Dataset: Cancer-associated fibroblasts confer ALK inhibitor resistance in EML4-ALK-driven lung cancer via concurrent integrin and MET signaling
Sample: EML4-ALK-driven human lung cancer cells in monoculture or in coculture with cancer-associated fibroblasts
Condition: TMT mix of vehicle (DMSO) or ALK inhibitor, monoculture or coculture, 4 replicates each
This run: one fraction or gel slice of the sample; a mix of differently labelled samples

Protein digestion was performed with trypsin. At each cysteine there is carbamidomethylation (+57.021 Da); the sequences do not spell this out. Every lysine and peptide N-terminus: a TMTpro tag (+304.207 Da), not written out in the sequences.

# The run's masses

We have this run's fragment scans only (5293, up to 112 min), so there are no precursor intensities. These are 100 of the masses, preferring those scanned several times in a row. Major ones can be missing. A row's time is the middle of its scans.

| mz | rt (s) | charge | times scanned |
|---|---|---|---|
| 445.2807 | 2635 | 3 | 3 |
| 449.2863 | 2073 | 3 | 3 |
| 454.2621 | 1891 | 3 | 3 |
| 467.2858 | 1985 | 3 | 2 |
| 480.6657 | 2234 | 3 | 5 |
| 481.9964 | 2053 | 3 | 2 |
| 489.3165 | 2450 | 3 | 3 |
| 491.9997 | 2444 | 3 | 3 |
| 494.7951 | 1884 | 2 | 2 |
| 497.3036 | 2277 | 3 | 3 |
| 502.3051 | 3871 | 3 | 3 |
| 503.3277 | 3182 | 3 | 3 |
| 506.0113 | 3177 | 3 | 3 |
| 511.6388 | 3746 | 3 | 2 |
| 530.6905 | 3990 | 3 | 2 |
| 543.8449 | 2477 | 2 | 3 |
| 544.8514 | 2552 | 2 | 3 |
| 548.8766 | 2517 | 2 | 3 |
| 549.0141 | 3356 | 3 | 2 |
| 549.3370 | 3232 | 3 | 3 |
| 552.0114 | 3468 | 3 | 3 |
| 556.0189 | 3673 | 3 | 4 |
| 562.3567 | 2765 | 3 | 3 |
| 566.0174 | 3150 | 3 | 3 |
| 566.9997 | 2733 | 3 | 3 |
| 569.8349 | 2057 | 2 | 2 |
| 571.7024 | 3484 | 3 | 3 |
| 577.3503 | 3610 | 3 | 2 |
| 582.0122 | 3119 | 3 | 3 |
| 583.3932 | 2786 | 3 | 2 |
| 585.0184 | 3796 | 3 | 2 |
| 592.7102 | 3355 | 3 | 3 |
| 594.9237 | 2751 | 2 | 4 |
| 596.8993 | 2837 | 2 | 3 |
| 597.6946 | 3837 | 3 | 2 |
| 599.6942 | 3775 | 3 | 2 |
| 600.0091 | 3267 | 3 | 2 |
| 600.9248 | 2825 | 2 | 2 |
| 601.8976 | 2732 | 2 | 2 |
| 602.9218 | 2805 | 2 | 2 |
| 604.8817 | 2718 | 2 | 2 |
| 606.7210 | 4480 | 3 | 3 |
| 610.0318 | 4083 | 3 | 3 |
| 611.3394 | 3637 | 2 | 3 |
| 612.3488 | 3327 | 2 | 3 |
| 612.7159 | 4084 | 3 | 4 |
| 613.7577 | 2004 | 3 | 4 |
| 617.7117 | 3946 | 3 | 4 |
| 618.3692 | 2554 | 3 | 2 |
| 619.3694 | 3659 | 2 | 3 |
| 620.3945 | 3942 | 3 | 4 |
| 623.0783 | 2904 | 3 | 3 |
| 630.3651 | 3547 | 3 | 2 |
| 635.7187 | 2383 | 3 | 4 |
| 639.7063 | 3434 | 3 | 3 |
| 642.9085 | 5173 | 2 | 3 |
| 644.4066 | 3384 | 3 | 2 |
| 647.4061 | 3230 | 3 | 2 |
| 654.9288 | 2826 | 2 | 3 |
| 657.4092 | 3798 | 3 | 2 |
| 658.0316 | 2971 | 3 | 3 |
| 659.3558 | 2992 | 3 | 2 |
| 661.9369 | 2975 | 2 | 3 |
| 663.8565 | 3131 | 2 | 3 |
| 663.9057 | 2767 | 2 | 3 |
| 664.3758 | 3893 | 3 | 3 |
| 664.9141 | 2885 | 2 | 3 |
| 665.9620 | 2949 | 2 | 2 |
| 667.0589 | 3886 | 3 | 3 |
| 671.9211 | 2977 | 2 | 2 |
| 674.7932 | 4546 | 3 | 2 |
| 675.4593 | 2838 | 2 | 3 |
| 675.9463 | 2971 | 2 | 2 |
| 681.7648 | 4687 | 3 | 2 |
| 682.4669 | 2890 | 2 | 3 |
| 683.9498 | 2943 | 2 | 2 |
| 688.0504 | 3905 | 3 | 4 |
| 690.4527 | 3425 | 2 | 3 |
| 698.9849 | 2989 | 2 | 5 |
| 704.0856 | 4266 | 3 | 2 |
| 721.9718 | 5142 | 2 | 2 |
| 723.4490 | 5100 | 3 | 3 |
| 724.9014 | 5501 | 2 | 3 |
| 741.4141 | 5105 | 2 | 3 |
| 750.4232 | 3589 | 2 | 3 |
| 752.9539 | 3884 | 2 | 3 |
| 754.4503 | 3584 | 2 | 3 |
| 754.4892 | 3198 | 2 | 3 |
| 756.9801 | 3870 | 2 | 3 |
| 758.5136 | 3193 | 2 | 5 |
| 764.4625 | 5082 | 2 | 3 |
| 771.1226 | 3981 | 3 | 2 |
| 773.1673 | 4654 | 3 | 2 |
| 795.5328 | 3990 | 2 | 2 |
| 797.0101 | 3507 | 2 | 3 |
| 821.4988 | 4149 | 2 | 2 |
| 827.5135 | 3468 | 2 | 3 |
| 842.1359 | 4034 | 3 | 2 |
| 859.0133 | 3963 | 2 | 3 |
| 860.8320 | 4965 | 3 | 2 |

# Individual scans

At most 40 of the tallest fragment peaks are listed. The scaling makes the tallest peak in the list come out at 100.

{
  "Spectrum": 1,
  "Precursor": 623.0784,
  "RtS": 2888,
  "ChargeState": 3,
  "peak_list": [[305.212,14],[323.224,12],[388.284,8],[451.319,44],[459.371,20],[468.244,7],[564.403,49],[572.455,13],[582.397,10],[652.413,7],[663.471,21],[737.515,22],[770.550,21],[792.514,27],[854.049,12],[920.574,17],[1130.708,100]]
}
Putative IDs:
- KPIQEVLK (confident)
From: All-trans-retinol dehydrogenase [NAD(+)] ADH1B (ADH1B, P00325) (or a close relative)
Fragment annotation: 451.32 y1+, 564.40 y2+, 663.47 y3+, 792.51 y4+, 920.57 y5+, 1130.71 y7+, 737.52 b1+, 652.41 b6++, 468.24 internal-PIQE, 305.21 tag ion

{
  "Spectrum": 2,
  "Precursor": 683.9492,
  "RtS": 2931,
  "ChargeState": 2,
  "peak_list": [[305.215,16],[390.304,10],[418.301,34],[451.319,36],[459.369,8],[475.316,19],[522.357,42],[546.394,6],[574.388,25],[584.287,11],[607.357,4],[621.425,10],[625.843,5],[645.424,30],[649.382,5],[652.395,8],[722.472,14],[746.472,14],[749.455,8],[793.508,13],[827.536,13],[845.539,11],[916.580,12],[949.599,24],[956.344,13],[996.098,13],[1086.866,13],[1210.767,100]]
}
Putative IDs:
- LGVATVAK (confident)
From: Paxillin (PXN, P49023)
Fragment annotation: 451.32 y1+, 522.36 y2+, 621.43 y3+, 722.47 y4+, 793.51 y5+, 949.60 y7+, 418.30 b1+, 475.32 b2+, 574.39 b3+, 645.42 b4+, 746.47 b5+, 845.54 b6+, 916.58 b7+, 827.54 b6-H2O+, 390.30 a1+, 546.39 a3+, 305.22 tag ion

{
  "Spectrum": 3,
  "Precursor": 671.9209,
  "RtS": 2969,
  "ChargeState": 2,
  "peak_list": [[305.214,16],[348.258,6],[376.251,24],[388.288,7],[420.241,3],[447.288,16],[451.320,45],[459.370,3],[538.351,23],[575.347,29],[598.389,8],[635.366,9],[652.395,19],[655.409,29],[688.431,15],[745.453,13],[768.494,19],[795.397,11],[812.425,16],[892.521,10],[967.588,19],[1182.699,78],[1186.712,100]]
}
Putative IDs:
- AAQLGFK (confident)
From: Dihydrolipoyl dehydrogenase, mitochondrial (DLD, P09622)
Fragment annotation: 451.32 y1+, 598.39 y2+, 655.41 y3+, 768.49 y4+, 967.59 y6+, 376.25 b1+, 447.29 b2+, 575.35 b3+, 688.43 b4+, 745.45 b5+, 892.52 b6+, 348.26 a1+, 305.21 tag ion

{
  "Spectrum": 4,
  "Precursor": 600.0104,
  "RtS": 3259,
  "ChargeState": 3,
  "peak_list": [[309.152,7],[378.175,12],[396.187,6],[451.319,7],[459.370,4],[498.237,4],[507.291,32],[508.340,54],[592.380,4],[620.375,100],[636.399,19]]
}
Putative IDs:
- AMLPPNSFQGK (confident)
From: 2,4-dienoyl-CoA reductase [(3E)-enoyl-CoA-producing], mitochondrial (DECR1, Q16698)
Fragment annotation: 451.32 y1+, 508.34 y2+, 636.40 y3+, 507.29 b2+, 620.38 b3+, 592.38 a3+, 396.19 internal-PPNS

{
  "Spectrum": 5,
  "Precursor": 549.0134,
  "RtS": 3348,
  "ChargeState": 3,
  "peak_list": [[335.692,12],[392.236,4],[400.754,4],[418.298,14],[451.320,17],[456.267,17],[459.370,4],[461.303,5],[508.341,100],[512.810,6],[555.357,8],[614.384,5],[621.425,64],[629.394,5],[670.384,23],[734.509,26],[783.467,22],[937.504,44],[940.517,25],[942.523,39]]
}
Putative IDs:
- LHDLQLLGK (confident)
From: Apolipoprotein B-100 (APOB, P04114)
Fragment annotation: 451.32 y1+, 508.34 y2+, 621.43 y3+, 734.51 y4+, 418.30 b1+, 555.36 b2+, 670.38 b3+, 335.69 b3++, 783.47 b4+, 392.24 b4++, 456.27 b5++, 512.81 b6++

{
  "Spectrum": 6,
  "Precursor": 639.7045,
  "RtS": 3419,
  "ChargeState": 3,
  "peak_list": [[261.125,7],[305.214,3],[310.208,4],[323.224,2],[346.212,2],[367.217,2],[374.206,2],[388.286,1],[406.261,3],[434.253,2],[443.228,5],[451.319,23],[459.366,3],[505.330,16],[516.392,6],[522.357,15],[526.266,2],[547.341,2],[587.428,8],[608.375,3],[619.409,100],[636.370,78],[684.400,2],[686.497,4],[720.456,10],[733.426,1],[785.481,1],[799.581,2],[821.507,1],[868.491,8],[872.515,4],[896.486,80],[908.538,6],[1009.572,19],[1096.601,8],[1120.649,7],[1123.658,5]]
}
Putative IDs:
- TVMPYISTTPAK (confident)
From: Integrin beta-1 (ITGB1, P05556)
Fragment annotation: 451.32 y1+, 522.36 y2+, 619.41 y3+, 310.21 y3++, 720.46 y4+, 821.51 y5+, 908.54 y6+, 406.26 b1+, 505.33 b2+, 636.37 b3+, 733.43 b4+, 896.49 b5+, 1009.57 b6+, 1096.60 b7+, 608.38 a3+, 868.49 a5+, 261.13 internal-PY, 374.21 internal-PYI, 305.21 tag ion

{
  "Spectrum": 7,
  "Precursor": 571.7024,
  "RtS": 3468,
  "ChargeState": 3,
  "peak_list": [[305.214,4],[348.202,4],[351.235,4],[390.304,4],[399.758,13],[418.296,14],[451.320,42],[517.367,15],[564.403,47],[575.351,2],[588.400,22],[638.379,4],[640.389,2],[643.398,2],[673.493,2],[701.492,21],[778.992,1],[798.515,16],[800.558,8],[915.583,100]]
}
Putative IDs:
- LVAIVDPHIK (confident)
From: Neutral alpha-glucosidase AB (GANAB, Q14697)
Fragment annotation: 451.32 y1+, 564.40 y2+, 351.24 y3++, 798.52 y4+, 399.76 y4++, 418.30 b1+, 517.37 b2+, 588.40 b3+, 701.49 b4+, 800.56 b5+, 915.58 b6+, 575.35 b8++, 390.30 a1+, 673.49 a4+, 348.20 internal-PHI, 305.21 tag ion

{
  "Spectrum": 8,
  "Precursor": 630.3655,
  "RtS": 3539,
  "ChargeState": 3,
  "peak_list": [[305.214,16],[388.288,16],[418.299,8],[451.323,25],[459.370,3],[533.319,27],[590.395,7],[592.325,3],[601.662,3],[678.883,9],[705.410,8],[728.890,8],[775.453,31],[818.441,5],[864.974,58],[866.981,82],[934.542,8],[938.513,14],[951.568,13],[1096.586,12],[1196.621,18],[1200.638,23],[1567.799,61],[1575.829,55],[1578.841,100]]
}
Putative IDs:
- LDELYGTWRK (confident)
From: Large ribosomal subunit protein uL4 (RPL4, P36578)
Fragment annotation: 451.32 y1+, 951.57 y5+, 678.88 y8++, 418.30 b1+, 775.45 b4+, 938.51 b5+, 1096.59 b7+, 590.40 y2-NH3+, 934.54 y5-NH3+, 305.21 tag ion

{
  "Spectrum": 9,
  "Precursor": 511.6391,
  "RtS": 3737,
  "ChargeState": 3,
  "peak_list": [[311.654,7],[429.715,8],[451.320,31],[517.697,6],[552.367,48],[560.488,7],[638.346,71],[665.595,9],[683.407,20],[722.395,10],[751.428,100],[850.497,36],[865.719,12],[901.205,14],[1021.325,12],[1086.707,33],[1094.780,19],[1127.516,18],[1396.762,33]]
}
Putative IDs:
- FGELVMTK (confident)
From: Trifunctional enzyme subunit alpha, mitochondrial (HADHA, P40939)
Fragment annotation: 451.32 y1+, 552.37 y2+, 683.41 y3+, 638.35 b3+, 751.43 b4+, 850.50 b5+

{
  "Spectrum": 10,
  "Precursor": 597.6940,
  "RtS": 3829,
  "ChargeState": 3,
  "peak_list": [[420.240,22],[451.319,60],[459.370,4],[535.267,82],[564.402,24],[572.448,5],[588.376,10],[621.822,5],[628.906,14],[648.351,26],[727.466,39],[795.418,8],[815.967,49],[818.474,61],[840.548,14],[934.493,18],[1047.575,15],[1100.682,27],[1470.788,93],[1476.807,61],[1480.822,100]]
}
Putative IDs:
- DDIFRIYIK (confident)
From: Sequestosome-1 (SQSTM1, Q13501)
Fragment annotation: 451.32 y1+, 564.40 y2+, 727.47 y3+, 840.55 y4+, 628.91 y7++, 420.24 b1+, 535.27 b2+, 648.35 b3+, 795.42 b4+, 934.49 b5-NH3+, 1047.58 b6-NH3+

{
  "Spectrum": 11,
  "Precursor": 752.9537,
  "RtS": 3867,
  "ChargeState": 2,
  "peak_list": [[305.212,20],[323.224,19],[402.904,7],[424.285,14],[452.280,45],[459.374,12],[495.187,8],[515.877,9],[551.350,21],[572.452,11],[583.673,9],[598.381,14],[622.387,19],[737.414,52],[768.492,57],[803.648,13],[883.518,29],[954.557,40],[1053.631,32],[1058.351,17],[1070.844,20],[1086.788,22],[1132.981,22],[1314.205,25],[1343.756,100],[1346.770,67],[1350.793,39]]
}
Putative IDs:
- FVADGIFK (confident)
From: Small ribosomal subunit protein uS3 (RPS3, P23396)
Fragment annotation: 598.38 y2+, 768.49 y4+, 883.52 y5+, 954.56 y6+, 1053.63 y7+, 452.28 b1+, 551.35 b2+, 622.39 b3+, 737.41 b4+, 424.29 a1+, 305.21 tag ion

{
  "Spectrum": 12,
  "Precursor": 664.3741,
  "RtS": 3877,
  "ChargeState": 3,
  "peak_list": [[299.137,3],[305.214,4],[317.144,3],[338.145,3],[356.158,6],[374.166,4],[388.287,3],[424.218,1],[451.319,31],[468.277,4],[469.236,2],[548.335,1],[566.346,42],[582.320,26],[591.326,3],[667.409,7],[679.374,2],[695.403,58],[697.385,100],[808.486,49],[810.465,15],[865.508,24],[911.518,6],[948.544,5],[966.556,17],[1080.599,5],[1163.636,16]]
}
Putative IDs:
- YNILGTNTIMDK (confident)
From: Heterogeneous nuclear ribonucleoprotein U (HNRNPU, Q00839)
Fragment annotation: 451.32 y1+, 566.35 y2+, 697.39 y3+, 810.47 y4+, 911.52 y5+, 468.28 b1+, 582.32 b2+, 695.40 b3+, 808.49 b4+, 865.51 b5+, 966.56 b6+, 1080.60 b7+, 548.34 y2-H2O+, 679.37 y3-H2O+, 948.54 b6-H2O+, 1163.64 b8-H2O+, 667.41 a3+, 299.14 internal-TNT-H2O, 317.14 internal-TNT, 374.17 internal-GTNT, 305.21 tag ion

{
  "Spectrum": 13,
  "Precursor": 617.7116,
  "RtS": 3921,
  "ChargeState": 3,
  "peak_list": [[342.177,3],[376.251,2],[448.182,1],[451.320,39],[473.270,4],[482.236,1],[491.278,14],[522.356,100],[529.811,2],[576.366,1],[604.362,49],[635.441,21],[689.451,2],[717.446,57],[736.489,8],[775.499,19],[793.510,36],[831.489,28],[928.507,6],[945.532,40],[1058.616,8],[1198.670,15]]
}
Putative IDs:
- ADLINNLGTIAK (confident)
From: Heat shock protein HSP 90-beta (HSP90AB1, P08238) (or a close relative)
Fragment annotation: 451.32 y1+, 522.36 y2+, 635.44 y3+, 736.49 y4+, 793.51 y5+, 376.25 b1+, 491.28 b2+, 604.36 b3+, 717.45 b4+, 831.49 b5+, 945.53 b6+, 1058.62 b7+, 775.50 y5-H2O+, 473.27 b2-H2O+, 928.51 b6-NH3+, 1198.67 b9-H2O+, 576.37 a3+, 689.45 a4+, 342.18 internal-INN

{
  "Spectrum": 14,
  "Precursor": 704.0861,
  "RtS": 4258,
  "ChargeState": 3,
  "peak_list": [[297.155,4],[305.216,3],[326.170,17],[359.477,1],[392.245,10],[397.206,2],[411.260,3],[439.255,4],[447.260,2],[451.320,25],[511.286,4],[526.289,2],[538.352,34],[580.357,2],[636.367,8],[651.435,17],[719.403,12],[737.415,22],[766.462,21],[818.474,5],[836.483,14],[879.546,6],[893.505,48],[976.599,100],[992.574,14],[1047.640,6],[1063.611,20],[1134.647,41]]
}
Putative IDs:
- SPFTVGVAAPLDLSK (confident)
From: Filamin-B (FLNB, O75369)
Fragment annotation: 451.32 y1+, 538.35 y2+, 651.44 y3+, 766.46 y4+, 879.55 y5+, 976.60 y6+, 1047.64 y7+, 392.25 b1+, 636.37 b3+, 737.42 b4+, 836.48 b5+, 893.51 b6+, 992.57 b7+, 1063.61 b8+, 1134.65 b9+, 719.40 b4-H2O+, 818.47 b5-H2O+, 326.17 internal-PLD, 397.21 internal-APLD, 439.26 internal-PLDL, 526.29 internal-PLDLS, 305.22 tag ion

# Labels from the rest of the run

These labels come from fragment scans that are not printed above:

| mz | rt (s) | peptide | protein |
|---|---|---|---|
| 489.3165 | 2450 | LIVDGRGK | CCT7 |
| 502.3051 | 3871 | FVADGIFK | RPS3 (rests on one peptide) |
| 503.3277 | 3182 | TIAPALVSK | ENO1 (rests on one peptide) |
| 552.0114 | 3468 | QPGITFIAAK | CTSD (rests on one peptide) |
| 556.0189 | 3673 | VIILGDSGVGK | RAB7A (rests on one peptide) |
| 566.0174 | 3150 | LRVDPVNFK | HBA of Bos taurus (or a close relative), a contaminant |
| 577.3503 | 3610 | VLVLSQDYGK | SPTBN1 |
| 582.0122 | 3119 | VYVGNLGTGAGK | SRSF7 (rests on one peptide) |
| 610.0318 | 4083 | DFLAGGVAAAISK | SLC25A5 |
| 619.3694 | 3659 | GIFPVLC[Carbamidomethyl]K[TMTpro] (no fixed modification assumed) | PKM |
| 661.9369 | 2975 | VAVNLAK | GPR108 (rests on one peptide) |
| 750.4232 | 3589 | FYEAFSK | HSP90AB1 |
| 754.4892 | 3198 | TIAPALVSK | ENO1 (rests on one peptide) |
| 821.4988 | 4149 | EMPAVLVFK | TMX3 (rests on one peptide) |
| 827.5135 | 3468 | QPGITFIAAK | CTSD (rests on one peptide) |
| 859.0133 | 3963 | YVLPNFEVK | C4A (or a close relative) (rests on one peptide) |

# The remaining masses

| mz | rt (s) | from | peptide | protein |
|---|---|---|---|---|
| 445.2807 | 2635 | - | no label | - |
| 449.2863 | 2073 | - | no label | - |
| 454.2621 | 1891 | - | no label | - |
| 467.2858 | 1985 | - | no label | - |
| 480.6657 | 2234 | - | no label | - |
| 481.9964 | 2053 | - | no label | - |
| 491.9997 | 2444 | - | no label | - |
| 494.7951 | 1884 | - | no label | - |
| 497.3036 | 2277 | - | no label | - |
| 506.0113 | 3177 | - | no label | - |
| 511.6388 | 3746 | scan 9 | FGELVMTK | HADHA |
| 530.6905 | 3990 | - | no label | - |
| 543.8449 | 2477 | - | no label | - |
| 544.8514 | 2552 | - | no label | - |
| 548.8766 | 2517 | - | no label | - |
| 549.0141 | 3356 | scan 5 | LHDLQLLGK | APOB |
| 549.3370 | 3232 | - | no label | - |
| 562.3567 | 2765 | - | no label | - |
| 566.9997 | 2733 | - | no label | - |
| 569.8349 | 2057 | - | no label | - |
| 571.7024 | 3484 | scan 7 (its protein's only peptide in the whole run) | LVAIVDPHIK | GANAB (rests on one peptide) |
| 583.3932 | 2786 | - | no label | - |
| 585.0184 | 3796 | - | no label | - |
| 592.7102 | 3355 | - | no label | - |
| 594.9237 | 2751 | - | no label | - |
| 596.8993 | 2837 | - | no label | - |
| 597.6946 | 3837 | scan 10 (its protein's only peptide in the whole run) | DDIFRIYIK | SQSTM1 (rests on one peptide) |
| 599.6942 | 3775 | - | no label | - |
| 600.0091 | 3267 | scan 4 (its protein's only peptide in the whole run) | AMLPPNSFQGK | DECR1 (rests on one peptide) |
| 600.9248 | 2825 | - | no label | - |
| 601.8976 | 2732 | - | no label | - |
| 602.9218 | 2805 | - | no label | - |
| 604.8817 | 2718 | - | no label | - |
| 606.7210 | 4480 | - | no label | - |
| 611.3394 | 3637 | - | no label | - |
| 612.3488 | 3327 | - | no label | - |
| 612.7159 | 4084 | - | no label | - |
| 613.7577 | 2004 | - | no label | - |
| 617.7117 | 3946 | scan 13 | ADLINNLGTIAK | HSP90AB1 (or a close relative) |
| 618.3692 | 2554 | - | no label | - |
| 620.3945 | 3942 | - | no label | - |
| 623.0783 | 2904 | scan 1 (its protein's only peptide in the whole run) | KPIQEVLK | ADH1B (or a close relative) (rests on one peptide) |
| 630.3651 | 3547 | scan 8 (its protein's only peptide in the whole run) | LDELYGTWRK | RPL4 (rests on one peptide) |
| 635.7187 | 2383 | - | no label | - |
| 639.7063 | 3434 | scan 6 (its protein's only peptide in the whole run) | TVMPYISTTPAK | ITGB1 (rests on one peptide) |
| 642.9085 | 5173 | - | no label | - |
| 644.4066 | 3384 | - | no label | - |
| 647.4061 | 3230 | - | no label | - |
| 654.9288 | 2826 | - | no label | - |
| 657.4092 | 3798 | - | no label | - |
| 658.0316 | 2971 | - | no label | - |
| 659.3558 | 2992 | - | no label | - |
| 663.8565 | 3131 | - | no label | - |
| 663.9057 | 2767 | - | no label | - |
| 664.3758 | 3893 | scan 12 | YNILGTNTIMDK | HNRNPU |
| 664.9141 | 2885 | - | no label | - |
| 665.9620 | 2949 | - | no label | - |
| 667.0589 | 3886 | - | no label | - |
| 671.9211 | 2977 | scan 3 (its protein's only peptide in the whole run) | AAQLGFK | DLD (rests on one peptide) |
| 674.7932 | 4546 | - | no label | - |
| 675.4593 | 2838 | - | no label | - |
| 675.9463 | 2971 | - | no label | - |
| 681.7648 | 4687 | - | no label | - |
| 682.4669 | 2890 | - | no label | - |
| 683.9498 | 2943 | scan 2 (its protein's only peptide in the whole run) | LGVATVAK | PXN (rests on one peptide) |
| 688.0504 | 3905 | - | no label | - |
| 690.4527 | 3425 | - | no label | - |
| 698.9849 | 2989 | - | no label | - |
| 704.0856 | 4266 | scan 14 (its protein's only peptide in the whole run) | SPFTVGVAAPLDLSK | FLNB (rests on one peptide) |
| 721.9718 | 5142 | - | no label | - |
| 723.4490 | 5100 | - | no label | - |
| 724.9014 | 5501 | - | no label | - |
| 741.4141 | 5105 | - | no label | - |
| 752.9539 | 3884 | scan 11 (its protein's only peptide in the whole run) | FVADGIFK | RPS3 (rests on one peptide) |
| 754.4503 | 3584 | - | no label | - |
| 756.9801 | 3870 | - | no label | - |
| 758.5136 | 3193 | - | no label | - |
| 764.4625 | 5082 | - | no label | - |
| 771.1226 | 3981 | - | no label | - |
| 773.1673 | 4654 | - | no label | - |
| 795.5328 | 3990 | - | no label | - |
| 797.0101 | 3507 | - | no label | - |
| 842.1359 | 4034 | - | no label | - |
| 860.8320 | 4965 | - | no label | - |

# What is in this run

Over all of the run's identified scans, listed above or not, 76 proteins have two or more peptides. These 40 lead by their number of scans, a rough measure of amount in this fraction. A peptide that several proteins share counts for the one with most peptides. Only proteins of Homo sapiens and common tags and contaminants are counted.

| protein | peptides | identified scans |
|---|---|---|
| Heat shock protein HSP 90-beta (HSP90AB1, P08238) | 3 | 13 |
| Filamin-C (FLNC, Q14315) | 6 | 11 |
| ADP/ATP translocase 2 (SLC25A5, P05141) | 2 | 9 |
| Neuroblast differentiation-associated protein AHNAK (AHNAK, Q09666) | 4 | 7 |
| Talin-1 (TLN1, Q9Y490) | 3 | 6 |
| Heterogeneous nuclear ribonucleoprotein U (HNRNPU, Q00839) | 2 | 6 |
| Eukaryotic translation initiation factor 4 gamma 1 (EIF4G1, Q04637) | 2 | 6 |
| Polyadenylate-binding protein 4 (PABPC4, Q13310) | 4 | 5 |
| Unconventional myosin-Ib (MYO1B, O43795) | 3 | 5 |
| Pyruvate kinase PKM (PKM, P14618) | 3 | 5 |
| Trifunctional enzyme subunit alpha, mitochondrial (HADHA, P40939) | 2 | 5 |
| Spectrin beta chain, non-erythrocytic 1 (SPTBN1, Q01082) | 2 | 5 |
| Serine/threonine-protein phosphatase 2A 65 kDa regulatory subunit A alpha isoform (PPP2R1A, P30153) | 2 | 5 |
| Scaffold attachment factor B2 (SAFB2, Q14151) (or a close relative) | 2 | 5 |
| Beta-hexosaminidase subunit beta (HEXB, P07686) | 2 | 5 |
| Nucleolar and coiled-body phosphoprotein 1 (NOLC1, Q14978) | 3 | 4 |
| Protein arginine N-methyltransferase 1 (PRMT1, Q99873) | 2 | 4 |
| Collagen alpha-3(VI) chain (COL6A3, P12111) | 2 | 4 |
| NADH-ubiquinone oxidoreductase 75 kDa subunit, mitochondrial (NDUFS1, P28331) | 2 | 4 |
| Citrate synthase, mitochondrial (CS, O75390) | 2 | 4 |
| Leucine-rich PPR motif-containing protein, mitochondrial (LRPPRC, P42704) | 2 | 4 |
| Sterol carrier protein 2 (SCP2, P22307) | 2 | 4 |
| E3 ubiquitin-protein ligase RNF213 (RNF213, Q63HN8) | 3 | 3 |
| Cytoskeleton-associated protein 5 (CKAP5, Q14008) | 3 | 3 |
| Microtubule-actin cross-linking factor 1, isoforms 1/2/3/4/5 (MACF1, Q9UPN3) | 3 | 3 |
| Cold shock domain-containing protein E1 (CSDE1, O75534) | 2 | 3 |
| Importin subunit alpha-1 (KPNA2, P52292) | 2 | 3 |
| Unconventional myosin-VI (MYO6, Q9UM54) | 2 | 3 |
| Cytoplasmic dynein 1 heavy chain 1 (DYNC1H1, Q14204) | 2 | 3 |
| Interferon-induced, double-stranded RNA-activated protein kinase (EIF2AK2, P19525) | 2 | 3 |
| Stalled ribosome sensor GCN1 (GCN1, Q92616) | 2 | 3 |
| ATP-dependent DNA helicase Q1 (RECQL, P46063) | 2 | 3 |
| Poly [ADP-ribose] polymerase 1 (PARP1, P09874) | 2 | 3 |
| Very long-chain specific acyl-CoA dehydrogenase, mitochondrial (ACADVL, P49748) | 2 | 3 |
| Ras GTPase-activating-like protein IQGAP1 (IQGAP1, P46940) | 2 | 3 |
| Kinesin-like protein KIF1C (KIF1C, O43896) | 2 | 3 |
| Major vault protein (MVP, Q14764) | 2 | 3 |
| Apolipoprotein B-100 (APOB, P04114) | 2 | 3 |
| ATP-dependent 6-phosphofructokinase, platelet type (PFKP, Q01813) | 2 | 3 |
| Adenylosuccinate synthetase isozyme 2 (ADSS2, P30520) | 2 | 3 |